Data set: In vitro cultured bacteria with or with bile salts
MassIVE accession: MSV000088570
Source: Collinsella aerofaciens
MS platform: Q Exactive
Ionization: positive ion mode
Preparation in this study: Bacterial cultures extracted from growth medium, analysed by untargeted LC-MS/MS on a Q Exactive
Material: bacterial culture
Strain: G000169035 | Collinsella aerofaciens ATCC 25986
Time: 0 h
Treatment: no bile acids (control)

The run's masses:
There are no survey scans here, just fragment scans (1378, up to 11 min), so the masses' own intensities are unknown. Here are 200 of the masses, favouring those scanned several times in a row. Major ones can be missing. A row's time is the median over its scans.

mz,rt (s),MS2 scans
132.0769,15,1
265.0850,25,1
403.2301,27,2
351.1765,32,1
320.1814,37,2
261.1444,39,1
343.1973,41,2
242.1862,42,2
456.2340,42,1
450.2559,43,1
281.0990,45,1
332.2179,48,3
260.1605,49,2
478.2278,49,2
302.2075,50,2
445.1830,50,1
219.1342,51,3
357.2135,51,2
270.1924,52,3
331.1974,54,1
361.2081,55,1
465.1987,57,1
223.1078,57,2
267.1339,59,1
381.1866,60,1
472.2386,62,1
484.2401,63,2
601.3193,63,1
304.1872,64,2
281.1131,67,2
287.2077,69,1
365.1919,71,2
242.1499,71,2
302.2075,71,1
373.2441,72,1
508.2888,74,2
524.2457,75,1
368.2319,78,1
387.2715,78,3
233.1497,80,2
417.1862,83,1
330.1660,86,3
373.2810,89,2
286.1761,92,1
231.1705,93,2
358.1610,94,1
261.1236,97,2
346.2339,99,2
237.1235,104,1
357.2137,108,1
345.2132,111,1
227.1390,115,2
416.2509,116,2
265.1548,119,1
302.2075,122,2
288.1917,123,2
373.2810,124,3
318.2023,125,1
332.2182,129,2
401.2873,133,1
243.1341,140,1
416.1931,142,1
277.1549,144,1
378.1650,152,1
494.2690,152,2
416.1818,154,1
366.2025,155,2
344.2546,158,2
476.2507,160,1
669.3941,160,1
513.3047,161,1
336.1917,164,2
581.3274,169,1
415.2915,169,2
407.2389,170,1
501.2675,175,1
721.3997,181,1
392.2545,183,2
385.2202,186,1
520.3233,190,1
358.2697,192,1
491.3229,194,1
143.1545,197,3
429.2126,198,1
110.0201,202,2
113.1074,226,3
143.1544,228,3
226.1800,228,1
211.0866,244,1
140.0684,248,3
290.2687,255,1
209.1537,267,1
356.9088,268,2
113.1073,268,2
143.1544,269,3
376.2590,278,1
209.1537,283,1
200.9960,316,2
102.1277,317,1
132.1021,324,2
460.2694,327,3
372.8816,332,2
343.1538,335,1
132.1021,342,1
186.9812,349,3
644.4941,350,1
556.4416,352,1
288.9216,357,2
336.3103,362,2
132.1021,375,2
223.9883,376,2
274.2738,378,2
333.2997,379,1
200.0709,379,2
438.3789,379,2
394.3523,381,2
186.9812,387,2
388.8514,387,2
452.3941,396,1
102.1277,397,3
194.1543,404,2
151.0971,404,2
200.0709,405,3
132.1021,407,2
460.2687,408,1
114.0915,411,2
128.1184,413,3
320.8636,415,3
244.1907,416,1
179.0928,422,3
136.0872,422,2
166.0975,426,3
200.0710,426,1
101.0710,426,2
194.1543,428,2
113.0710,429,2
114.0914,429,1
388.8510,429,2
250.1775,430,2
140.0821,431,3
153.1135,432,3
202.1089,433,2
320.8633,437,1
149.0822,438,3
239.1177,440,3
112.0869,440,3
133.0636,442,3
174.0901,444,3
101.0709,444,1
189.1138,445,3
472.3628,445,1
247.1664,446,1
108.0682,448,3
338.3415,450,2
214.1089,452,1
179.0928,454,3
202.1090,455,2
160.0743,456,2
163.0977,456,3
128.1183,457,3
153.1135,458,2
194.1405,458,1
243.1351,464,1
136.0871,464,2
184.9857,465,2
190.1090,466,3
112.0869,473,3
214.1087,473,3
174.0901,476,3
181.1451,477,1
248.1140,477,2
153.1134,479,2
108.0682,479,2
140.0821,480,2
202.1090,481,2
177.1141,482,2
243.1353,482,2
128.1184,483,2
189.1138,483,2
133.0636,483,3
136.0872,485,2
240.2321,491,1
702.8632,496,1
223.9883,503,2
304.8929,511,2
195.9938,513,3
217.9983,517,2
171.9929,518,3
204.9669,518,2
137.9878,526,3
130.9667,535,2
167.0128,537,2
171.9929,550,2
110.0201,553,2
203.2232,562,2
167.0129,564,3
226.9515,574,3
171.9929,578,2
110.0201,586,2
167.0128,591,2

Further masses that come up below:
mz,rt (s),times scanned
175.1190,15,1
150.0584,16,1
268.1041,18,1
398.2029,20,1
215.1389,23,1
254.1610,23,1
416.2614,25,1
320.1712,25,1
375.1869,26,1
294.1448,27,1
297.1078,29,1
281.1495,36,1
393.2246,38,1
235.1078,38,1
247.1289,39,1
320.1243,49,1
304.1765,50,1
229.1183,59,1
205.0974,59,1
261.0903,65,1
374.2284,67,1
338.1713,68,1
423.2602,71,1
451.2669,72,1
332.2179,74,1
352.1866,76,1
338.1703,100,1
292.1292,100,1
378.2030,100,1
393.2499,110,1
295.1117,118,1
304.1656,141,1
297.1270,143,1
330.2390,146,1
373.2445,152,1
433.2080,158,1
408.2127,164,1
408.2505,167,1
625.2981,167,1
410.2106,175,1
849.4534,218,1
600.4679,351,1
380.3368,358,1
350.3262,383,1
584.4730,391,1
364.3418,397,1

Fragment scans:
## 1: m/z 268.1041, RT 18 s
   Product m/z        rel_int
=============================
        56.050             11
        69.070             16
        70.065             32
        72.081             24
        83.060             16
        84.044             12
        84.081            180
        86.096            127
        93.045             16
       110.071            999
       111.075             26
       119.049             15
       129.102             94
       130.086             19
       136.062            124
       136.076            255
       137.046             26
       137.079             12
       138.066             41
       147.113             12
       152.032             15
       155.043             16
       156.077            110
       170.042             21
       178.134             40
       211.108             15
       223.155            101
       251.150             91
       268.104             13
Tentatively Adenosine, Nc1ncnc2c1ncn2C1OC(CO)C(O)C1O (C10H13N5O4, [M+H]+). (p = 0.67). Likely class: Purine nucleosides. A better scan would help confirm this.
Annotated peaks: 268.104 = C10H14N5O4+ (precursor); 156.077 = C6H10N3O2+; 138.066 = C6H8N3O+; 136.076 = C8H10NO+; 136.062 = C5H6N5+; 110.071 = C5H8N3+; 84.081 = C5H10N+
Ranked candidates for C10H13N5O4 [M+H]+: 0.67 Adenosine, Nc1ncnc2c1ncn2C1OC(CO)C(O)C1O; 0.33 other

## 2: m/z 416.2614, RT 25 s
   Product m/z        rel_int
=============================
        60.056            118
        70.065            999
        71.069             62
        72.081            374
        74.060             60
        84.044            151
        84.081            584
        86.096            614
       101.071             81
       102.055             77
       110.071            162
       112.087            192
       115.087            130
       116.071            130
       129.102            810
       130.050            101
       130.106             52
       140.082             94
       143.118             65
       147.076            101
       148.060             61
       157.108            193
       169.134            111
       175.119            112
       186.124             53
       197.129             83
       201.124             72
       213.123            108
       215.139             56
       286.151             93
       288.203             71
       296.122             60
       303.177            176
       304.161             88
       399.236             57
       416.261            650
[M+H]+ of C17H33N7O5; a weak lead is Ile-Gln-Arg, CCC(C)C(N)C(=O)NC(CCC(N)=O)C(=O)NC(CCCN=C(N)N)C(=O)O or something close to it. (p = 0.51). Likely class: Polypeptides.
Annotated peaks: 416.261 = C17H34N7O5+ (precursor); 399.236 = C17H31N6O5+ (loss of NH3); 304.161 = C11H22N5O5+; 303.177 = C11H23N6O4+; 288.203 = C12H26N5O3+; 286.151 = C11H20N5O4+; 215.139 = C10H19N2O3+; 213.123 = C10H17N2O3+; 201.124 = C9H17N2O3+; 197.129 = C10H17N2O2+; 186.124 = C8H16N3O2+; 175.119 = C6H15N4O2+; 169.134 = C9H17N2O+; 157.108 = C6H13N4O+; 148.060 = C5H10NO4+; 147.076 = C5H11N2O3+; 143.118 = C7H15N2O+; 140.082 = C6H10N3O+; 130.050 = C5H8NO3+; 129.102 = C6H13N2O+; 116.071 = C5H10NO2+; 115.087 = C5H11N2O+; 112.087 = C5H10N3+; 110.071 = C5H8N3+; 102.055 = C4H8NO2+; 101.071 = C4H9N2O+; 86.096 = C5H12N+; 84.081 = C5H10N+; 84.044 = C4H6NO+; 74.060 = C3H8NO+; 72.081 = C4H10N+; 70.065 = C4H8N+

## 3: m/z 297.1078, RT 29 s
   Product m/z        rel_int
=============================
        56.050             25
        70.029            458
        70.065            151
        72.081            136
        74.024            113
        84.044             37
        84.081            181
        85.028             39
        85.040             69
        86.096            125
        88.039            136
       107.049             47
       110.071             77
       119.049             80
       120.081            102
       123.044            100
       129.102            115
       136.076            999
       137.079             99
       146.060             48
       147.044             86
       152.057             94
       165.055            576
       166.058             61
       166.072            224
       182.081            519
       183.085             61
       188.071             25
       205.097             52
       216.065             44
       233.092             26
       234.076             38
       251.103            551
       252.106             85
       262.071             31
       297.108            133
Tentatively NC(CC(=O)NC(Cc1ccc(O)cc1)C(=O)O)C(=O)O (C13H16N2O6, [M+H]+). (p = 0.61).
Annotated peaks: 297.108 = C13H17N2O6+ (precursor); 251.103 = C12H15N2O4+ (loss of CH2O2); 216.065 = C12H10NO3+; 205.097 = C11H13N2O2+ (loss of C2H4O4); 182.081 = C9H12NO3+; 165.055 = C9H9O3+; 147.044 = C9H7O2+; 146.060 = C9H8NO+; 136.076 = C8H10NO+; 129.102 = C6H13N2O+; 123.044 = C7H7O2+; 120.081 = C8H10N+; 119.049 = C8H7O+; 107.049 = C7H7O+; 88.039 = C3H6NO2+; 86.096 = C5H12N+; 85.040 = C3H5N2O+; 84.081 = C5H10N+; 74.024 = C2H4NO2+; 72.081 = C4H10N+; 70.065 = C4H8N+; 70.029 = C3H4NO+
Ranked candidates for C13H16N2O6 [M+H]+: 0.61 NC(CC(=O)NC(Cc1ccc(O)cc1)C(=O)O)C(=O)O; 0.09 Aspartyltyrosine, NC(CC(=O)O)C(=O)NC(Cc1ccc(O)cc1)C(=O)O; 0.30 other

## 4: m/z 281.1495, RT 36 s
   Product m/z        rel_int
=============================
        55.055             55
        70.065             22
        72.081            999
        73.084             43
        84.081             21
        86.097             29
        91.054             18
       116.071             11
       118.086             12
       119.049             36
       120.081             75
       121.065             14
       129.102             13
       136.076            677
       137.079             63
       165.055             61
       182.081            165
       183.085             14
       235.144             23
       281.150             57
C14H20N2O4, [M+H]+: Val-Tyr or an isomer (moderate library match). CC(C)C(N)C(=O)NC(Cc1ccc(O)cc1)C(=O)O.
Annotated peaks: 281.150 = C14H21N2O4+ (precursor); 235.144 = C13H19N2O2+ (loss of CH2O2); 182.081 = C9H12NO3+ (loss of C5H9NO); 165.055 = C9H9O3+; 136.076 = C8H10NO+; 119.049 = C8H7O+; 91.054 = C7H7+; 72.081 = C4H10N+; 55.055 = C4H7+

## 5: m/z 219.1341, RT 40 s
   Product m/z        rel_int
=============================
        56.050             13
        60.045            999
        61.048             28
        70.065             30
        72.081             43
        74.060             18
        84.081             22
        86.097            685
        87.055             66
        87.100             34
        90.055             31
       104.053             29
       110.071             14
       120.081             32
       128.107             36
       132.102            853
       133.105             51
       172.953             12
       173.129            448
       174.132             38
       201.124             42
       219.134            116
Putatively Serylleucine (C9H18N2O4, [M+H]+): CC(C)CC(NC(=O)C(N)CO)C(=O)O Alternative with the same formula: Ser-Ile (CCC(C)C(NC(=O)C(N)CO)C(=O)O). (Organic acids and derivatives > Carboxylic acids and derivatives).
Annotated peaks: 219.134 = C9H19N2O4+ (precursor); 201.124 = C9H17N2O3+ (loss of H2O); 173.129 = C8H17N2O2+ (loss of CH2O2); 132.102 = C6H14NO2+ (loss of C3H5NO2); 128.107 = C7H14NO+ (loss of C2H5NO3); 90.055 = C3H8NO2+; 87.055 = C3H7N2O+; 86.097 = C5H12N+; 72.081 = C4H10N+; 70.065 = C4H8N+; 60.045 = C2H6NO+

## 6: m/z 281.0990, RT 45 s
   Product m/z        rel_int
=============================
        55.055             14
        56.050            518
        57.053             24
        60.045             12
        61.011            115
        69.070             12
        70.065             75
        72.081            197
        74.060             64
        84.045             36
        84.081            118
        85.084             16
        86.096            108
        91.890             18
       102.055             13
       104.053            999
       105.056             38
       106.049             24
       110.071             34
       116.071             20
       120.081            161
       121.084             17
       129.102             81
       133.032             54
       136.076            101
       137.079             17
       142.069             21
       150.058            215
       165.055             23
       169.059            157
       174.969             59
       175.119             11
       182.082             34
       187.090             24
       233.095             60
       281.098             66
[M+H]+ of C10H20N2O3S2; probably H-met-met-oh, CSCCC(N)C(=O)NC(CCSC)C(=O)O or a near isomer. (p = 0.76). Likely class: Carboxylic acids and derivatives.
Annotated peaks: 281.098 = C10H21N2O3S2+ (precursor); 233.095 = C9H17N2O3S+ (loss of CH4S); 150.058 = C5H12NO2S+; 136.076 = C8H10NO+; 133.032 = C5H9O2S+; 129.102 = C6H13N2O+; 120.081 = C8H10N+; 104.053 = C4H10NS+; 86.096 = C5H12N+; 84.081 = C5H10N+; 74.060 = C3H8NO+; 72.081 = C4H10N+; 70.065 = C4H8N+; 61.011 = C2H5S+; 56.050 = C3H6N+

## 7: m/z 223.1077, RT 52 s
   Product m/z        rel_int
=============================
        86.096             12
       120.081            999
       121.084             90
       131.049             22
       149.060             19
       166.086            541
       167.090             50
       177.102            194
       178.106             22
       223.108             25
Neutral formula C11H14N2O3 ([M+H]+); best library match Glycyl-L-phenylalanine, SMILES NCC(=O)NC(Cc1ccccc1)C(=O)O. Stereochemistry is not determined.
Annotated peaks: 223.108 = C11H15N2O3+ (precursor); 177.102 = C10H13N2O+ (loss of CH2O2); 166.086 = C9H12NO2+ (piece *NC(Cc1ccccc1)C(=O)O); 149.060 = C9H9O2+ (piece *C(Cc1ccccc1)C(=O)O); 131.049 = C9H7O+ (loss of C2H8N2O2); 120.081 = C8H10N+ phenylalanine immonium

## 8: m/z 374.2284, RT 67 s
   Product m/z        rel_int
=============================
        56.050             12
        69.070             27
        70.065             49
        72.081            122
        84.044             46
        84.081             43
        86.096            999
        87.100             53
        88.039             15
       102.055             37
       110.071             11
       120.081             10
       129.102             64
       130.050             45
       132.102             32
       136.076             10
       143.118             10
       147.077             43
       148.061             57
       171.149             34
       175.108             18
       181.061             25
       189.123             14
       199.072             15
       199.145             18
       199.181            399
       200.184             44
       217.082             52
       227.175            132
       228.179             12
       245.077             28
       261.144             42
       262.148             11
[M+H]+ of C17H31N3O6; a weak lead is Ile-Ile-Glu, CCC(C)C(N)C(=O)NC(C(=O)NC(CCC(=O)O)C(=O)O)C(C)CC or something close to it. (p = 0.51).
Annotated peaks: 261.144 = C11H21N2O5+; 227.175 = C12H23N2O2+; 217.082 = C8H13N2O5+; 199.181 = C11H23N2O+; 148.061 = C5H10NO4+; 147.077 = C5H11N2O3+; 130.050 = C5H8NO3+; 129.102 = C6H13N2O+; 86.096 = C5H12N+; 84.081 = C5H10N+; 84.044 = C4H6NO+; 72.081 = C4H10N+; 70.065 = C4H8N+
Ranked candidates for C17H31N3O6 [M+H]+: 0.16 Ile-Ile-Glu, CCC(C)C(N)C(=O)NC(C(=O)NC(CCC(=O)O)C(=O)O)C(C)CC; 0.10 Leu-Leu-Glu, CC(C)CC(N)C(=O)NC(CC(C)C)C(=O)NC(CCC(=O)O)C(=O)O; 0.07 Ile-Leu-Glu, CCC(C)C(N)C(=O)NC(CC(C)C)C(=O)NC(CCC(=O)O)C(=O)O; 0.05 Leu-Ile-Glu, CCC(C)C(NC(=O)C(N)CC(C)C)C(=O)NC(CCC(=O)O)C(=O)O; 0.62 other

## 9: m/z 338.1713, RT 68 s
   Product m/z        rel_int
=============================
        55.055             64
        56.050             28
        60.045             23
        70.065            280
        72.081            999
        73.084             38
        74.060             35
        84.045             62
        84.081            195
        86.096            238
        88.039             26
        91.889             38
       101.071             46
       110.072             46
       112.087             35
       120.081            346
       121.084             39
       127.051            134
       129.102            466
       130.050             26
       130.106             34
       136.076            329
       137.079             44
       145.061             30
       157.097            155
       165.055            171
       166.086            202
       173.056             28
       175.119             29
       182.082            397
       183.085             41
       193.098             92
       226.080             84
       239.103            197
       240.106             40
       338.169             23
[M+H]+ of C16H23N3O5; a weak lead is Val-Gly-Tyr, CC(C)C(N)C(=O)NCC(=O)NC(Cc1ccc(O)cc1)C(=O)O or something close to it. (p = 0.52).
Annotated peaks: 338.169 = C16H24N3O5+ (precursor); 239.103 = C11H15N2O4+ (loss of C5H9NO); 193.098 = C10H13N2O2+; 182.082 = C9H12NO3+; 166.086 = C9H12NO2+; 165.055 = C9H9O3+; 157.097 = C7H13N2O2+; 136.076 = C8H10NO+; 129.102 = C6H13N2O+; 127.051 = C5H7N2O2+; 120.081 = C8H10N+; 110.072 = C5H8N3+; 101.071 = C4H9N2O+; 86.096 = C5H12N+; 84.081 = C5H10N+; 84.045 = C4H6NO+; 72.081 = C4H10N+; 70.065 = C4H8N+; 55.055 = C4H7+
Ranked candidates for C16H23N3O5 [M+H]+: 0.34 Val-Gly-Tyr, CC(C)C(N)C(=O)NCC(=O)NC(Cc1ccc(O)cc1)C(=O)O; 0.08 Gly-Val-Tyr, CC(C)C(NC(=O)CN)C(=O)NC(Cc1ccc(O)cc1)C(=O)O; 0.58 other

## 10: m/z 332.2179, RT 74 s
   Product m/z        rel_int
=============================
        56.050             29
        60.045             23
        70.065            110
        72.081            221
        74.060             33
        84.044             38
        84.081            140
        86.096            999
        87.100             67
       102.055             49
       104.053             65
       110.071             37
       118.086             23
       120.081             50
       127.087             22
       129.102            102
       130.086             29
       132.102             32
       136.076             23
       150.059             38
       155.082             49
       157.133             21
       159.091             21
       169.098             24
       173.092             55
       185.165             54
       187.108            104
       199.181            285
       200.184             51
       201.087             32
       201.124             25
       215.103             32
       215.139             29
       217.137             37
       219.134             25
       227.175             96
[M+H]+ of C15H29N3O5; a weak lead is Leu-Ser-Ile, CCC(C)C(NC(=O)C(CO)NC(=O)C(N)CC(C)C)C(=O)O or something close to it. (p = 0.52).
Annotated peaks: 227.175 = C12H23N2O2+; 199.181 = C11H23N2O+; 187.108 = C8H15N2O3+; 185.165 = C10H21N2O+; 173.092 = C7H13N2O3+; 155.082 = C7H11N2O2+; 129.102 = C6H13N2O+; 120.081 = C8H10N+; 102.055 = C4H8NO2+; 86.096 = C5H12N+; 84.081 = C5H10N+; 72.081 = C4H10N+; 70.065 = C4H8N+

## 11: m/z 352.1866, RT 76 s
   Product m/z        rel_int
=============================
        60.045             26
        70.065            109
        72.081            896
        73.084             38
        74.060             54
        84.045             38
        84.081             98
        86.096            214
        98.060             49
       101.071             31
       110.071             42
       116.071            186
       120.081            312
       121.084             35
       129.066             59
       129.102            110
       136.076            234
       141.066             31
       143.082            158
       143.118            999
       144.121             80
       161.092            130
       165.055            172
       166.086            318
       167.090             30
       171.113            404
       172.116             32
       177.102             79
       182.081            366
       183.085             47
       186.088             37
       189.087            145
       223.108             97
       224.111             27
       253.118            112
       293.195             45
[M+H]+ of C17H25N3O5; a weak lead is Ala-Val-Tyr, CC(N)C(=O)NC(C(=O)NC(Cc1ccc(O)cc1)C(=O)O)C(C)C or something close to it. (p = 0.50). Likely class: Polypeptides.
Annotated peaks: 253.118 = C12H17N2O4+ (loss of C5H9NO); 223.108 = C11H15N2O3+; 189.087 = C7H13N2O4+; 182.081 = C9H12NO3+; 177.102 = C10H13N2O+; 171.113 = C8H15N2O2+; 166.086 = C9H12NO2+; 165.055 = C9H9O3+; 161.092 = C6H13N2O3+; 143.118 = C7H15N2O+; 143.082 = C6H11N2O2+; 136.076 = C8H10NO+; 129.102 = C6H13N2O+; 129.066 = C5H9N2O2+; 120.081 = C8H10N+; 116.071 = C5H10NO2+; 110.071 = C5H8N3+; 98.060 = C5H8NO+; 86.096 = C5H12N+; 84.081 = C5H10N+; 74.060 = C3H8NO+; 72.081 = C4H10N+; 70.065 = C4H8N+

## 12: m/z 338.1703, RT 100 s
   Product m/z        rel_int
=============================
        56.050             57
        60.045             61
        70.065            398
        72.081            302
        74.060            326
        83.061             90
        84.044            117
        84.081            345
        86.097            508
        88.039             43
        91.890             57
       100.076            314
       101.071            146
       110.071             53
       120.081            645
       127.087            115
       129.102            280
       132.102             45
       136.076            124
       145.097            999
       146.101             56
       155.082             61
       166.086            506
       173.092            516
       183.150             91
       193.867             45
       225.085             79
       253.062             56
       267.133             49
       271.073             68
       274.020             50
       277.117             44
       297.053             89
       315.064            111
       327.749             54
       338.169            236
[M+H]+ of C16H23N3O5; a weak lead is Thr-Ala-Phe, CC(NC(=O)C(N)C(C)O)C(=O)NC(Cc1ccccc1)C(=O)O or something close to it. (p = 0.52).
Annotated peaks: 338.169 = C16H24N3O5+ (precursor); 277.117 = C14H17N2O4+ (loss of C2H7NO); 267.133 = C13H19N2O4+ (loss of C3H5NO); 183.150 = C10H19N2O+; 173.092 = C7H13N2O3+; 166.086 = C9H12NO2+; 155.082 = C7H11N2O2+; 145.097 = C6H13N2O2+; 136.076 = C8H10NO+; 132.102 = C6H14NO2+; 129.102 = C6H13N2O+; 127.087 = C6H11N2O+; 120.081 = C8H10N+; 110.071 = C5H8N3+; 101.071 = C4H9N2O+; 100.076 = C5H10NO+; 88.039 = C3H6NO2+; 86.097 = C5H12N+; 84.081 = C5H10N+; 84.044 = C4H6NO+; 83.061 = C4H7N2+; 74.060 = C3H8NO+; 72.081 = C4H10N+; 70.065 = C4H8N+; 60.045 = C2H6NO+; 56.050 = C3H6N+
Ranked candidates for C16H23N3O5 [M+H]+: 0.27 Thr-Ala-Phe, CC(NC(=O)C(N)C(C)O)C(=O)NC(Cc1ccccc1)C(=O)O; 0.05 Ala-Thr-Phe, CC(N)C(=O)NC(C(=O)NC(Cc1ccccc1)C(=O)O)C(C)O; 0.68 other

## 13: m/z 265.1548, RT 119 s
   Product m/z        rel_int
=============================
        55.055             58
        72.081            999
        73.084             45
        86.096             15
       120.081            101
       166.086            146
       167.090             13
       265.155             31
[M+H]+ of Valylphenylalanine (C14H20N2O3); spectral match. CC(C)C(N)C(=O)NC(Cc1ccccc1)C(=O)O. Compound class: Carboxylic acids and derivatives.
Annotated peaks: 265.155 = C14H21N2O3+ (precursor); 166.086 = C9H12NO2+ (piece *NC(Cc1ccccc1)C(=O)O); 120.081 = C8H10N+ phenylalanine immonium; 86.096 = C5H12N+; 72.081 = C4H10N+ valine immonium; 55.055 = C4H7+

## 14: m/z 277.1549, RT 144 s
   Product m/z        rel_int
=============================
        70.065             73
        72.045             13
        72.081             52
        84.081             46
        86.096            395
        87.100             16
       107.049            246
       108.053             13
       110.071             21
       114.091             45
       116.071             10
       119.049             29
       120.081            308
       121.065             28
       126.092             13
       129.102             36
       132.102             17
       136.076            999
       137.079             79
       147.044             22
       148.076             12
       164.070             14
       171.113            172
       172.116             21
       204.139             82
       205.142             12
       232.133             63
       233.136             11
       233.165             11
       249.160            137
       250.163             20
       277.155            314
C15H20N2O3, [M+H]+: Cyclo(Tyr-Leu) or an isomer (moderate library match). CC(C)CC1NC(=O)C(Cc2ccc(O)cc2)NC1=O. Compound class: Organic acids and derivatives > Carboxylic acids and derivatives.
Annotated peaks: 277.155 = C15H21N2O3+ (precursor); 249.160 = C14H21N2O2+ (loss of CO); 232.133 = C14H18NO2+ (loss of CH3NO); 204.139 = C13H18NO+ (loss of C2H3NO2); 171.113 = C8H15N2O2+; 164.070 = C9H10NO2+; 148.076 = C9H10NO+; 147.044 = C9H7O2+; 136.076 = C8H10NO+; 126.092 = C7H12NO+; 121.065 = C8H9O+; 119.049 = C8H7O+; 114.091 = C6H12NO+; 107.049 = C7H7O+; 86.096 = C5H12N+; 84.081 = C5H10N+; 72.045 = C3H6NO+

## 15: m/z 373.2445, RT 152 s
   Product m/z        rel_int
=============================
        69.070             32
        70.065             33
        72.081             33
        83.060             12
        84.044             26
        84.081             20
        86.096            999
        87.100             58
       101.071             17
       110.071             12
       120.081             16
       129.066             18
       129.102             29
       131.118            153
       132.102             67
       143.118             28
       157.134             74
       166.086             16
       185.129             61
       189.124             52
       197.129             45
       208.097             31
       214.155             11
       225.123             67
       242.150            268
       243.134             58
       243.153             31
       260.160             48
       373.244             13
[M+H]+ of C17H32N4O5; a weak lead is Gln-Leu-Ile, CCC(C)C(NC(=O)C(CC(C)C)NC(=O)C(N)CCC(N)=O)C(=O)O or something close to it. (p = 0.51).
Annotated peaks: 373.244 = C17H33N4O5+ (precursor); 260.160 = C11H22N3O4+; 243.134 = C11H19N2O4+; 242.150 = C11H20N3O3+; 225.123 = C11H17N2O3+; 197.129 = C10H17N2O2+; 189.124 = C8H17N2O3+; 185.129 = C9H17N2O2+; 157.134 = C8H17N2O+; 132.102 = C6H14NO2+; 131.118 = C6H15N2O+; 86.096 = C5H12N+

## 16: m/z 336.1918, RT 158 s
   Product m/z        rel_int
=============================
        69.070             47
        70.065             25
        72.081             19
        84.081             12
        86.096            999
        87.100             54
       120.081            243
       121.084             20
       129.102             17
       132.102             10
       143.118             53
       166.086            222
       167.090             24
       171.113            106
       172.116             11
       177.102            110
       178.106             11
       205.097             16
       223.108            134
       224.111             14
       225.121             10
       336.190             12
[M+H]+ of C17H25N3O4; a weak lead is Ile-Gly-Phe, CCC(C)C(N)C(=O)NCC(=O)NC(Cc1ccccc1)C(=O)O or something close to it. (p = 0.61). Likely class: Polypeptides.
Annotated peaks: 336.190 = C17H26N3O4+ (precursor); 223.108 = C11H15N2O3+; 177.102 = C10H13N2O+; 171.113 = C8H15N2O2+; 166.086 = C9H12NO2+; 143.118 = C7H15N2O+; 120.081 = C8H10N+; 86.096 = C5H12N+; 69.070 = C5H9+

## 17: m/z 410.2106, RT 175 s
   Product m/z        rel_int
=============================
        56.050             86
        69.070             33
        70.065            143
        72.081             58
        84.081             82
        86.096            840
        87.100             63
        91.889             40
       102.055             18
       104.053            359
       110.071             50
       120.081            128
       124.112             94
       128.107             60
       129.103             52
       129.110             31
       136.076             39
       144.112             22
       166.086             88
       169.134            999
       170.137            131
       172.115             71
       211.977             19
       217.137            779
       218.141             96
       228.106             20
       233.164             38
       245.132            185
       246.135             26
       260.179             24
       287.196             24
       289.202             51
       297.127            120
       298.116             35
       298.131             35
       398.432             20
[M+H]+ of C20H31N3O4S; a weak lead is Ile-Met-Phe, CCC(C)C(N)C(=O)NC(CCSC)C(=O)NC(Cc1ccccc1)C(=O)O or something close to it. (p = 0.52). Likely class: Polypeptides.
Annotated peaks: 297.127 = C14H21N2O3S+; 245.132 = C11H21N2O2S+; 217.137 = C10H21N2OS+; 172.115 = C9H18NS+; 169.134 = C9H17N2O+; 166.086 = C9H12NO2+; 129.103 = C6H13N2O+; 128.107 = C7H14NO+; 124.112 = C8H14N+; 120.081 = C8H10N+; 110.071 = C5H8N3+; 104.053 = C4H10NS+; 86.096 = C5H12N+; 84.081 = C5H10N+; 72.081 = C4H10N+; 70.065 = C4H8N+; 56.050 = C3H6N+
Ranked candidates for C20H31N3O4S [M+H]+: 0.13 Ile-Met-Phe, CCC(C)C(N)C(=O)NC(CCSC)C(=O)NC(Cc1ccccc1)C(=O)O; 0.07 Leu-Met-Phe, CSCCC(NC(=O)C(N)CC(C)C)C(=O)NC(Cc1ccccc1)C(=O)O; 0.80 other

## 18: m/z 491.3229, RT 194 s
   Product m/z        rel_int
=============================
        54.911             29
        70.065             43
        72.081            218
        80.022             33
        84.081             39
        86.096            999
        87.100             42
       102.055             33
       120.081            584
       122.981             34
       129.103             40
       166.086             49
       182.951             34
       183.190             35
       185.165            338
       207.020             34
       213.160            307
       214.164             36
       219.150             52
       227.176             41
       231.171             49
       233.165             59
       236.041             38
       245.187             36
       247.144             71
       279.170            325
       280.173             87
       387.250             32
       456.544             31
[M+H]+ of C26H42N4O5; a weak lead is CC(C)CC(N)C(=O)NC(CC(C)C)C(=O)NC(C(=O)NC(Cc1ccccc1)C(=O)O)C(C)C or something close to it. (p = 0.53). Likely class: Polypeptides.
Annotated peaks: 279.170 = C15H23N2O3+; 247.144 = C14H19N2O2+; 233.165 = C14H21N2O+; 231.171 = C11H23N2O3+; 227.176 = C12H23N2O2+; 219.150 = C13H19N2O+; 213.160 = C11H21N2O2+; 185.165 = C10H21N2O+; 166.086 = C9H12NO2+; 129.103 = C6H13N2O+; 120.081 = C8H10N+; 86.096 = C5H12N+; 72.081 = C4H10N+; 70.065 = C4H8N+

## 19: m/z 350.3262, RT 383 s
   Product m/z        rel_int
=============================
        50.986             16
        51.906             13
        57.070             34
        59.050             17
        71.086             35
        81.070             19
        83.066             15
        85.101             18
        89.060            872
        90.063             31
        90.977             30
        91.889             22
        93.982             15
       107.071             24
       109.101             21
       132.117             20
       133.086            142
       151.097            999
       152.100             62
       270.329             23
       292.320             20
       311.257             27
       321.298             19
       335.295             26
[M+NH4]+ of C19H40O4; a weak lead is 2-[2-(2-tridecoxyethoxy)ethoxy]ethanol, CCCCCCCCCCCCCOCCOCCOCCO or something close to it. (p = 0.50). Likely class: Organooxygen compounds.
Annotated peaks: 151.097 = C6H15O4+

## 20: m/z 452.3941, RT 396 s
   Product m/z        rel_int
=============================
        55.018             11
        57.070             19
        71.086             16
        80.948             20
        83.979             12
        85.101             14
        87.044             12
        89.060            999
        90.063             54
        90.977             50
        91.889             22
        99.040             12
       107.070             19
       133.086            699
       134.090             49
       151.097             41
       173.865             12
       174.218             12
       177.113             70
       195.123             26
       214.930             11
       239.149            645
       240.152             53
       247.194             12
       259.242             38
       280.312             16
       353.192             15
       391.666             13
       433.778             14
[M+NH4]+ of C24H50O6; probably CCCCCCCCCCCCCCOCCOCCOCCOCCOCCO or a near isomer. (p = 0.74).
Annotated peaks: 239.149 = C10H23O6+; 151.097 = C6H15O4+

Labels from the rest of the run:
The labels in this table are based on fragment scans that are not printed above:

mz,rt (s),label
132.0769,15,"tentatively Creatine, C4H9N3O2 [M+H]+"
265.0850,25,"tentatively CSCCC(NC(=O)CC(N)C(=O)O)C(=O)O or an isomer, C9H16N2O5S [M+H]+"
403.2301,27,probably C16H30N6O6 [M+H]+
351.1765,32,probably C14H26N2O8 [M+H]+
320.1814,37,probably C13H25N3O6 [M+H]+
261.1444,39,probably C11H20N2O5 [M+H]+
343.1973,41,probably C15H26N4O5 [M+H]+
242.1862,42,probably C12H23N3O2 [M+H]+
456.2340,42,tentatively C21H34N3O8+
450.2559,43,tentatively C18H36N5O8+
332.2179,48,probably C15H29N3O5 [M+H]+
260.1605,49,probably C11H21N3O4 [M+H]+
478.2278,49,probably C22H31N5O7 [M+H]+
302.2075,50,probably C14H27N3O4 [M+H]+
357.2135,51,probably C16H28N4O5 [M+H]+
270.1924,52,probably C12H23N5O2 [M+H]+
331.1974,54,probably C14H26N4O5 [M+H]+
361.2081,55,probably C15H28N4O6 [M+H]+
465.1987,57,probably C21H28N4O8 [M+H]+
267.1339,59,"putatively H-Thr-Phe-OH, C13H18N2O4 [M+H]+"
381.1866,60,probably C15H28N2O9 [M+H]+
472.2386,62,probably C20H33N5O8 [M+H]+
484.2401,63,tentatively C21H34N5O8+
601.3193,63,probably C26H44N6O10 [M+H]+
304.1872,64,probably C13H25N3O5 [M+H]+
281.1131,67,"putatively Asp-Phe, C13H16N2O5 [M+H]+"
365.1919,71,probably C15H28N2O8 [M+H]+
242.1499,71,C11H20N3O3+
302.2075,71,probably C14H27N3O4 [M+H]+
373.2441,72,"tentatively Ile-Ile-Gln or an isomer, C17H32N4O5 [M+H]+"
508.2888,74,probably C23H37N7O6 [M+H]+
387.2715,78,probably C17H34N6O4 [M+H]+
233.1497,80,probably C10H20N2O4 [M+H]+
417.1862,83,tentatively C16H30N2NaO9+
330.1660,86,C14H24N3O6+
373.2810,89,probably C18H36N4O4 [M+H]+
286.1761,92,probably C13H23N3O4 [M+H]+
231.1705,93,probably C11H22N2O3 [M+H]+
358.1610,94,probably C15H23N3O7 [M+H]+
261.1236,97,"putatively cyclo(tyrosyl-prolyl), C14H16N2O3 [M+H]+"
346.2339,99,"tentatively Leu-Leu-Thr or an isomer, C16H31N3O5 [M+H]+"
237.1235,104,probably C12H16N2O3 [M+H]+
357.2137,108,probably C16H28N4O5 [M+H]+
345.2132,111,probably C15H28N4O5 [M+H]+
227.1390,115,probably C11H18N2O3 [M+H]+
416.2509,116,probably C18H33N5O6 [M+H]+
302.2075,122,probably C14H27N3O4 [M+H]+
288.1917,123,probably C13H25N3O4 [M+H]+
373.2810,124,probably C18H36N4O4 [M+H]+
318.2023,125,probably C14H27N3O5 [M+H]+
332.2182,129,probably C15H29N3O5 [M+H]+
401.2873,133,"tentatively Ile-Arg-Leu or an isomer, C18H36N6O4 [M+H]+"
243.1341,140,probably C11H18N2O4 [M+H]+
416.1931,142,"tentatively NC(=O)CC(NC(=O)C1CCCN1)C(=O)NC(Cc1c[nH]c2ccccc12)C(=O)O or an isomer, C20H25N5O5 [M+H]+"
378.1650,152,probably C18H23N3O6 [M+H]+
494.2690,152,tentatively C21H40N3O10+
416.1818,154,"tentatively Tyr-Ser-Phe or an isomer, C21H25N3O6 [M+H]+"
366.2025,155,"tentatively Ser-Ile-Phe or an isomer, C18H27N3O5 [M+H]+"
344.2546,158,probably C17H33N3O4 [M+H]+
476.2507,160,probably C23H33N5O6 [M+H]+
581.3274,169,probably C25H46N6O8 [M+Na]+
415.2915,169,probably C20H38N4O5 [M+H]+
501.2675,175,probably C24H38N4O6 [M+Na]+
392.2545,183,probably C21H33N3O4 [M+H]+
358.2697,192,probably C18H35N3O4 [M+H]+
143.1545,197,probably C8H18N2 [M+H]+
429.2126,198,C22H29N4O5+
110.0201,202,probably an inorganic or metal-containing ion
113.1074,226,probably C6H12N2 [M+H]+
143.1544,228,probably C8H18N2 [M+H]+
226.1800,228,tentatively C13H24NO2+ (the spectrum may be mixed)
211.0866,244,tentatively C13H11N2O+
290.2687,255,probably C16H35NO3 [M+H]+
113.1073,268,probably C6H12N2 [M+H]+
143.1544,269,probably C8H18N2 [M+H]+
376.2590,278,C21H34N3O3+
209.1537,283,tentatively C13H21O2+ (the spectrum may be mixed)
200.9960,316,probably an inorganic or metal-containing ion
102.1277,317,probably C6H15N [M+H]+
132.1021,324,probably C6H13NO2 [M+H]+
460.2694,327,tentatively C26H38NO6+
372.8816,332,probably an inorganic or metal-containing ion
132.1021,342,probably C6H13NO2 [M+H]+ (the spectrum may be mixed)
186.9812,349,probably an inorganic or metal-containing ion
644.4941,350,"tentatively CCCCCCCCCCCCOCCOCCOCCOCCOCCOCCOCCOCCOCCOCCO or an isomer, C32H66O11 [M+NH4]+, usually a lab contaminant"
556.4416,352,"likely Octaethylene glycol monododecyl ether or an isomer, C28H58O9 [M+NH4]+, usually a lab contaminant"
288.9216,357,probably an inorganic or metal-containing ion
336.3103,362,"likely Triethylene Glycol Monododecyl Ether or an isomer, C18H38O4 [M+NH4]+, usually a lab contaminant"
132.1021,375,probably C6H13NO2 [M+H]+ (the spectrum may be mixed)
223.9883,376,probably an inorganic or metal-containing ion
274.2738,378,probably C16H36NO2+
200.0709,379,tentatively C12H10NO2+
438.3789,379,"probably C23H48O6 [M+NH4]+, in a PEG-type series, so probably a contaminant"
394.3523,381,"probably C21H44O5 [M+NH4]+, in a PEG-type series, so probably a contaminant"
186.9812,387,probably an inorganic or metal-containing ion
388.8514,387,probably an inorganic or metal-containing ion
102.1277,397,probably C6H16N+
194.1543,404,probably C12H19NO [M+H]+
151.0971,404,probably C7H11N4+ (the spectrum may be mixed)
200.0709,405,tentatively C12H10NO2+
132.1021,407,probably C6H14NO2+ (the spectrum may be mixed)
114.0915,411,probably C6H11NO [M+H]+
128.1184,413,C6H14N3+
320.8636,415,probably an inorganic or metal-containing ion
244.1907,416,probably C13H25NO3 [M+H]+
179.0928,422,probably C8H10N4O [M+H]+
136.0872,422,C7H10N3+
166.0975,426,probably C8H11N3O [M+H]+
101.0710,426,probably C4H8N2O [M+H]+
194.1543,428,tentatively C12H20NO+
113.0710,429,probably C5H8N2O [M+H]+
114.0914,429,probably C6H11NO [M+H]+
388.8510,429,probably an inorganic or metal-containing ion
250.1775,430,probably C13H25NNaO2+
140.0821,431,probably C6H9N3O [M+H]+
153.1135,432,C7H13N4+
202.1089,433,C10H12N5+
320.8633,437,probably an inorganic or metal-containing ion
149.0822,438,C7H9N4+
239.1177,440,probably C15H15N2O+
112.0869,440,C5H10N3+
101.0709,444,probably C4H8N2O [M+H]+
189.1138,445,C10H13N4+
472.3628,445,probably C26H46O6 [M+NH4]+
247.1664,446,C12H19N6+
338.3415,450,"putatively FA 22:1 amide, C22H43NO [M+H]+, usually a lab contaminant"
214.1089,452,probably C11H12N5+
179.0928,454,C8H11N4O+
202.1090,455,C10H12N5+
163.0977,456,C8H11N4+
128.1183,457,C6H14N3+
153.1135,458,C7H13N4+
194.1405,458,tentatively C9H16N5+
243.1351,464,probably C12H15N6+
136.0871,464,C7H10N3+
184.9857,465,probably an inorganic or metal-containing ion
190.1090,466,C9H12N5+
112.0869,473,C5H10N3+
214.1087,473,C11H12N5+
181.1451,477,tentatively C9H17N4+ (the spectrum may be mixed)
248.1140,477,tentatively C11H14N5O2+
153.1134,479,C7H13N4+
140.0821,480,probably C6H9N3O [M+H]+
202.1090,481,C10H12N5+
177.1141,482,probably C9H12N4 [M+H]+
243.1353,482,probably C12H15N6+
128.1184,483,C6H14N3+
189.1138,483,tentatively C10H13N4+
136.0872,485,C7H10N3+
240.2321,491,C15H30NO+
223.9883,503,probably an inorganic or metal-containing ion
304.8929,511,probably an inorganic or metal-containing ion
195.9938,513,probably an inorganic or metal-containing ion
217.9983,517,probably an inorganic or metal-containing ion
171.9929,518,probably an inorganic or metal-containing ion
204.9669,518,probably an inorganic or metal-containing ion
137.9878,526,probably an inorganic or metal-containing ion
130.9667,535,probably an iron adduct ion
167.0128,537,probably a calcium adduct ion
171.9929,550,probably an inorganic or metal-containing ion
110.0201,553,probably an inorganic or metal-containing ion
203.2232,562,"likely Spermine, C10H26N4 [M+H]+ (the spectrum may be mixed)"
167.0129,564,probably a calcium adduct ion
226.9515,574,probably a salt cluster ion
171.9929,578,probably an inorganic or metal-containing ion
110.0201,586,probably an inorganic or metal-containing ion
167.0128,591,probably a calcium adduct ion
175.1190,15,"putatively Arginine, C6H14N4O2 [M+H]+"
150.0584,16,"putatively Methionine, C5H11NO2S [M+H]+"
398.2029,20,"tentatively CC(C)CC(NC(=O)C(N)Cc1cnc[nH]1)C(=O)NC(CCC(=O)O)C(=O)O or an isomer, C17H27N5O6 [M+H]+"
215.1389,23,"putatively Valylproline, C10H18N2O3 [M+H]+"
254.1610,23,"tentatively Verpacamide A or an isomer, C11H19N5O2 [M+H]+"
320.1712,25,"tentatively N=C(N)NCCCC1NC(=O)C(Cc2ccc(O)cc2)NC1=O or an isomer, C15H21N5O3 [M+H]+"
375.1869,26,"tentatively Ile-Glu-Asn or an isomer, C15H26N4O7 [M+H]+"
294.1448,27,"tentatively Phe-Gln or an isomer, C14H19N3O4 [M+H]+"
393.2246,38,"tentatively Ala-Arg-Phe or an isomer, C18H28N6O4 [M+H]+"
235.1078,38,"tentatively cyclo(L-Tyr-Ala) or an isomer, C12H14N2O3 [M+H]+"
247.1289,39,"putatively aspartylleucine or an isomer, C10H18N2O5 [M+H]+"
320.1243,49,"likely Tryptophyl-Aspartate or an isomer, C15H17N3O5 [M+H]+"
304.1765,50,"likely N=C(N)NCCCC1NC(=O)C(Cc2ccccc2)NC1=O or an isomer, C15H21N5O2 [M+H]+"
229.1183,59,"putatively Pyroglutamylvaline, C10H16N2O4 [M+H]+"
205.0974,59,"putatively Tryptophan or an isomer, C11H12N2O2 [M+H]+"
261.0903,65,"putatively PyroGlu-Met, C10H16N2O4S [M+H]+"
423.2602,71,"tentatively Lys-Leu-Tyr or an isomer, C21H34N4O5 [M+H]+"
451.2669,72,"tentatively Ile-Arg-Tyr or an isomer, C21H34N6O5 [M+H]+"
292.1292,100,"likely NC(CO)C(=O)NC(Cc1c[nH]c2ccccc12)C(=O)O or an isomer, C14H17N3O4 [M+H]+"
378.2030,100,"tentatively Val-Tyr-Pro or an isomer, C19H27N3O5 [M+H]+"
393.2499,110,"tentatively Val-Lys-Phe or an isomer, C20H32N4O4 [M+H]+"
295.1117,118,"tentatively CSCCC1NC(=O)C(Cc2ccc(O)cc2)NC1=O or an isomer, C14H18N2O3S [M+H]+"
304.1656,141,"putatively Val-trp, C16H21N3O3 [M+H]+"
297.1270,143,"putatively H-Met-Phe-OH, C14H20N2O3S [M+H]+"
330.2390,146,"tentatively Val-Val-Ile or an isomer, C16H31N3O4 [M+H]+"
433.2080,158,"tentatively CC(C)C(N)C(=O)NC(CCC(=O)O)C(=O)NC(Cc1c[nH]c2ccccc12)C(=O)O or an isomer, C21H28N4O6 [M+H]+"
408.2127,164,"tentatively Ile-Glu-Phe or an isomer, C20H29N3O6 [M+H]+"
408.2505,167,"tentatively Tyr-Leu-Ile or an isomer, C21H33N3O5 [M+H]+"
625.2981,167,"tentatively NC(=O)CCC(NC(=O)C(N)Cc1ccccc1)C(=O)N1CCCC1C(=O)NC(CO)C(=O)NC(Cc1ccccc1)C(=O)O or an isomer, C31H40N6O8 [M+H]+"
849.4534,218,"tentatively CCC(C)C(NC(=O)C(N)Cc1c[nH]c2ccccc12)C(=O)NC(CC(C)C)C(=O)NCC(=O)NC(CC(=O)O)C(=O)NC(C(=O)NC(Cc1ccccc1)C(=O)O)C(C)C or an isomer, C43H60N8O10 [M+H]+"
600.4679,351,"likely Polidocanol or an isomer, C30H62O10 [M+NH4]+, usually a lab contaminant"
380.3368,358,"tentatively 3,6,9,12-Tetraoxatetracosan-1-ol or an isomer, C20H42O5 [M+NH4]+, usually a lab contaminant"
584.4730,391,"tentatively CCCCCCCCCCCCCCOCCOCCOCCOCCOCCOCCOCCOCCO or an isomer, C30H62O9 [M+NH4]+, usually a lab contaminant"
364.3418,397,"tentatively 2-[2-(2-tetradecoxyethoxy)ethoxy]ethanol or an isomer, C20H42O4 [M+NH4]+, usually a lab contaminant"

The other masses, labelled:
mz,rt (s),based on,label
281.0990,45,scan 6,"likely H-met-met-oh or an isomer, C10H20N2O3S2 [M+H]+"
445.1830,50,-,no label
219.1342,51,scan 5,"putatively Serylleucine or an isomer, C9H18N2O4 [M+H]+"
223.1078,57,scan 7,"putatively Glycyl-L-phenylalanine, C11H14N2O3 [M+H]+"
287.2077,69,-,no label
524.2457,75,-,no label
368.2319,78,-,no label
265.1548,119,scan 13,"putatively Valylphenylalanine, C14H20N2O3 [M+H]+"
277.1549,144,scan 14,"tentatively Cyclo(Tyr-Leu) or an isomer, C15H20N2O3 [M+H]+"
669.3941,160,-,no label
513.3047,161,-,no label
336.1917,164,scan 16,"tentatively Ile-Gly-Phe or an isomer, C17H25N3O4 [M+H]+"
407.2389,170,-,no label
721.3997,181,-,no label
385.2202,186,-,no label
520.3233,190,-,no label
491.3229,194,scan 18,"tentatively CC(C)CC(N)C(=O)NC(CC(C)C)C(=O)NC(C(=O)NC(Cc1ccccc1)C(=O)O)C(C)C or an isomer, C26H42N4O5 [M+H]+"
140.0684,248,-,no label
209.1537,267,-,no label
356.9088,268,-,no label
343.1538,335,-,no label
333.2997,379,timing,"probably [M+H]+ of the molecule that gives 350.3262 (tentatively 2-[2-(2-tridecoxyethoxy)ethoxy]ethanol or an isomer), usually a lab contaminant"
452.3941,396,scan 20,"likely CCCCCCCCCCCCCCOCCOCCOCCOCCOCCO or an isomer, C24H50O6 [M+NH4]+, usually a lab contaminant"
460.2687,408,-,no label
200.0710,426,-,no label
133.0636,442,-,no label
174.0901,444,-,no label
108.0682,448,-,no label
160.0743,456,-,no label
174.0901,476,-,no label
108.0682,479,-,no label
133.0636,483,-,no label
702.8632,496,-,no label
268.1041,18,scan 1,"tentatively Adenosine, C10H13N5O4 [M+H]+"
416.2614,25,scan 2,"tentatively Ile-Gln-Arg or an isomer, C17H33N7O5 [M+H]+"
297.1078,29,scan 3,"tentatively NC(CC(=O)NC(Cc1ccc(O)cc1)C(=O)O)C(=O)O, C13H16N2O6 [M+H]+"
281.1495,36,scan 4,"tentatively Val-Tyr or an isomer, C14H20N2O4 [M+H]+"
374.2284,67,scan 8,"tentatively Ile-Ile-Glu or an isomer, C17H31N3O6 [M+H]+"
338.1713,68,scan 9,"tentatively Val-Gly-Tyr or an isomer, C16H23N3O5 [M+H]+"
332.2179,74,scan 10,"tentatively Leu-Ser-Ile or an isomer, C15H29N3O5 [M+H]+"
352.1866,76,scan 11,"tentatively Ala-Val-Tyr or an isomer, C17H25N3O5 [M+H]+"
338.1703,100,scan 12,"tentatively Thr-Ala-Phe or an isomer, C16H23N3O5 [M+H]+"
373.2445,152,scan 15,"tentatively Gln-Leu-Ile or an isomer, C17H32N4O5 [M+H]+"
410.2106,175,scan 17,"tentatively Ile-Met-Phe or an isomer, C20H31N3O4S [M+H]+"
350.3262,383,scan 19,"tentatively 2-[2-(2-tridecoxyethoxy)ethoxy]ethanol or an isomer, C19H40O4 [M+NH4]+, usually a lab contaminant"

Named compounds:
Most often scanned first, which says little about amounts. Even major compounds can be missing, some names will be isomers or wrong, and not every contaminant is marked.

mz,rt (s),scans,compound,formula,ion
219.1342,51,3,putatively Serylleucine or an isomer,C9H18N2O4,[M+H]+
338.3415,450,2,"putatively FA 22:1 amide, usually a lab contaminant",C22H43NO,[M+H]+
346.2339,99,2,tentatively Leu-Leu-Thr or an isomer,C16H31N3O5,[M+H]+
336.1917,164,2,tentatively Ile-Gly-Phe or an isomer,C17H25N3O4,[M+H]+
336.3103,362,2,"likely Triethylene Glycol Monododecyl Ether or an isomer, usually a lab contaminant",C18H38O4,[M+NH4]+
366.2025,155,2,tentatively Ser-Ile-Phe or an isomer,C18H27N3O5,[M+H]+
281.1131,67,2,putatively Asp-Phe,C13H16N2O5,[M+H]+
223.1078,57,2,putatively Glycyl-L-phenylalanine,C11H14N2O3,[M+H]+
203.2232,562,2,likely Spermine (the spectrum may be mixed),C10H26N4,[M+H]+
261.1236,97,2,putatively cyclo(tyrosyl-prolyl),C14H16N2O3,[M+H]+
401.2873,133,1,tentatively Ile-Arg-Leu or an isomer,C18H36N6O4,[M+H]+
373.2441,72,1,tentatively Ile-Ile-Gln or an isomer,C17H32N4O5,[M+H]+
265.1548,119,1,putatively Valylphenylalanine,C14H20N2O3,[M+H]+
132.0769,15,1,tentatively Creatine,C4H9N3O2,[M+H]+
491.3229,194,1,tentatively CC(C)CC(N)C(=O)NC(CC(C)C)C(=O)NC(C(=O)NC(Cc1ccccc1)C(=O)O)C(C)C or an isomer,C26H42N4O5,[M+H]+
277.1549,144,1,tentatively Cyclo(Tyr-Leu) or an isomer,C15H20N2O3,[M+H]+
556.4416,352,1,"likely Octaethylene glycol monododecyl ether or an isomer, usually a lab contaminant",C28H58O9,[M+NH4]+
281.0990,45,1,likely H-met-met-oh or an isomer,C10H20N2O3S2,[M+H]+
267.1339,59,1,putatively H-Thr-Phe-OH,C13H18N2O4,[M+H]+
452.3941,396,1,"likely CCCCCCCCCCCCCCOCCOCCOCCOCCOCCO or an isomer, usually a lab contaminant",C24H50O6,[M+NH4]+
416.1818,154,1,tentatively Tyr-Ser-Phe or an isomer,C21H25N3O6,[M+H]+
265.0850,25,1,tentatively CSCCC(NC(=O)CC(N)C(=O)O)C(=O)O or an isomer,C9H16N2O5S,[M+H]+
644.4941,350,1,"tentatively CCCCCCCCCCCCOCCOCCOCCOCCOCCOCCOCCOCCOCCOCCO or an isomer, usually a lab contaminant",C32H66O11,[M+NH4]+
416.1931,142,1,tentatively NC(=O)CC(NC(=O)C1CCCN1)C(=O)NC(Cc1c[nH]c2ccccc12)C(=O)O or an isomer,C20H25N5O5,[M+H]+
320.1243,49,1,likely Tryptophyl-Aspartate or an isomer,C15H17N3O5,[M+H]+
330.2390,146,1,tentatively Val-Val-Ile or an isomer,C16H31N3O4,[M+H]+
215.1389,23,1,putatively Valylproline,C10H18N2O3,[M+H]+
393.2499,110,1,tentatively Val-Lys-Phe or an isomer,C20H32N4O4,[M+H]+
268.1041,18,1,tentatively Adenosine,C10H13N5O4,[M+H]+
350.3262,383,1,"tentatively 2-[2-(2-tridecoxyethoxy)ethoxy]ethanol or an isomer, usually a lab contaminant",C19H40O4,[M+NH4]+
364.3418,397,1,"tentatively 2-[2-(2-tetradecoxyethoxy)ethoxy]ethanol or an isomer, usually a lab contaminant",C20H42O4,[M+NH4]+
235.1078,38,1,tentatively cyclo(L-Tyr-Ala) or an isomer,C12H14N2O3,[M+H]+
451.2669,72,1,tentatively Ile-Arg-Tyr or an isomer,C21H34N6O5,[M+H]+
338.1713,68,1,tentatively Val-Gly-Tyr or an isomer,C16H23N3O5,[M+H]+
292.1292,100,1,likely NC(CO)C(=O)NC(Cc1c[nH]c2ccccc12)C(=O)O or an isomer,C14H17N3O4,[M+H]+
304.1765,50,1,likely N=C(N)NCCCC1NC(=O)C(Cc2ccccc2)NC1=O or an isomer,C15H21N5O2,[M+H]+
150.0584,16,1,putatively Methionine,C5H11NO2S,[M+H]+
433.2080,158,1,tentatively CC(C)C(N)C(=O)NC(CCC(=O)O)C(=O)NC(Cc1c[nH]c2ccccc12)C(=O)O or an isomer,C21H28N4O6,[M+H]+
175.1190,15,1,putatively Arginine,C6H14N4O2,[M+H]+
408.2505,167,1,tentatively Tyr-Leu-Ile or an isomer,C21H33N3O5,[M+H]+
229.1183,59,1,putatively Pyroglutamylvaline,C10H16N2O4,[M+H]+
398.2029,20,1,tentatively CC(C)CC(NC(=O)C(N)Cc1cnc[nH]1)C(=O)NC(CCC(=O)O)C(=O)O or an isomer,C17H27N5O6,[M+H]+
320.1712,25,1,tentatively N=C(N)NCCCC1NC(=O)C(Cc2ccc(O)cc2)NC1=O or an isomer,C15H21N5O3,[M+H]+
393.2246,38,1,tentatively Ala-Arg-Phe or an isomer,C18H28N6O4,[M+H]+
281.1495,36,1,tentatively Val-Tyr or an isomer,C14H20N2O4,[M+H]+
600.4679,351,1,"likely Polidocanol or an isomer, usually a lab contaminant",C30H62O10,[M+NH4]+
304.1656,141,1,putatively Val-trp,C16H21N3O3,[M+H]+
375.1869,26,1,tentatively Ile-Glu-Asn or an isomer,C15H26N4O7,[M+H]+
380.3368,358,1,"tentatively 3,6,9,12-Tetraoxatetracosan-1-ol or an isomer, usually a lab contaminant",C20H42O5,[M+NH4]+
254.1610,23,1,tentatively Verpacamide A or an isomer,C11H19N5O2,[M+H]+
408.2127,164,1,tentatively Ile-Glu-Phe or an isomer,C20H29N3O6,[M+H]+
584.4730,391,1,"tentatively CCCCCCCCCCCCCCOCCOCCOCCOCCOCCOCCOCCOCCO or an isomer, usually a lab contaminant",C30H62O9,[M+NH4]+
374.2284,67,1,tentatively Ile-Ile-Glu or an isomer,C17H31N3O6,[M+H]+
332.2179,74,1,tentatively Leu-Ser-Ile or an isomer,C15H29N3O5,[M+H]+
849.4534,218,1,tentatively CCC(C)C(NC(=O)C(N)Cc1c[nH]c2ccccc12)C(=O)NC(CC(C)C)C(=O)NCC(=O)NC(CC(=O)O)C(=O)NC(C(=O)NC(Cc1ccccc1)C(=O)O)C(C)C or an isomer,C43H60N8O10,[M+H]+
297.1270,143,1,putatively H-Met-Phe-OH,C14H20N2O3S,[M+H]+
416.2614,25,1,tentatively Ile-Gln-Arg or an isomer,C17H33N7O5,[M+H]+
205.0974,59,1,putatively Tryptophan or an isomer,C11H12N2O2,[M+H]+
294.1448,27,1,tentatively Phe-Gln or an isomer,C14H19N3O4,[M+H]+
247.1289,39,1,putatively aspartylleucine or an isomer,C10H18N2O5,[M+H]+
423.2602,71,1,tentatively Lys-Leu-Tyr or an isomer,C21H34N4O5,[M+H]+
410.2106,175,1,tentatively Ile-Met-Phe or an isomer,C20H31N3O4S,[M+H]+
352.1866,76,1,tentatively Ala-Val-Tyr or an isomer,C17H25N3O5,[M+H]+
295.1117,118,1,tentatively CSCCC1NC(=O)C(Cc2ccc(O)cc2)NC1=O or an isomer,C14H18N2O3S,[M+H]+
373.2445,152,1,tentatively Gln-Leu-Ile or an isomer,C17H32N4O5,[M+H]+
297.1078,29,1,tentatively NC(CC(=O)NC(Cc1ccc(O)cc1)C(=O)O)C(=O)O,C13H16N2O6,[M+H]+
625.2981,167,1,tentatively NC(=O)CCC(NC(=O)C(N)Cc1ccccc1)C(=O)N1CCCC1C(=O)NC(CO)C(=O)NC(Cc1ccccc1)C(=O)O or an isomer,C31H40N6O8,[M+H]+
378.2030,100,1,tentatively Val-Tyr-Pro or an isomer,C19H27N3O5,[M+H]+
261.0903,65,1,putatively PyroGlu-Met,C10H16N2O4S,[M+H]+
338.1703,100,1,tentatively Thr-Ala-Phe or an isomer,C16H23N3O5,[M+H]+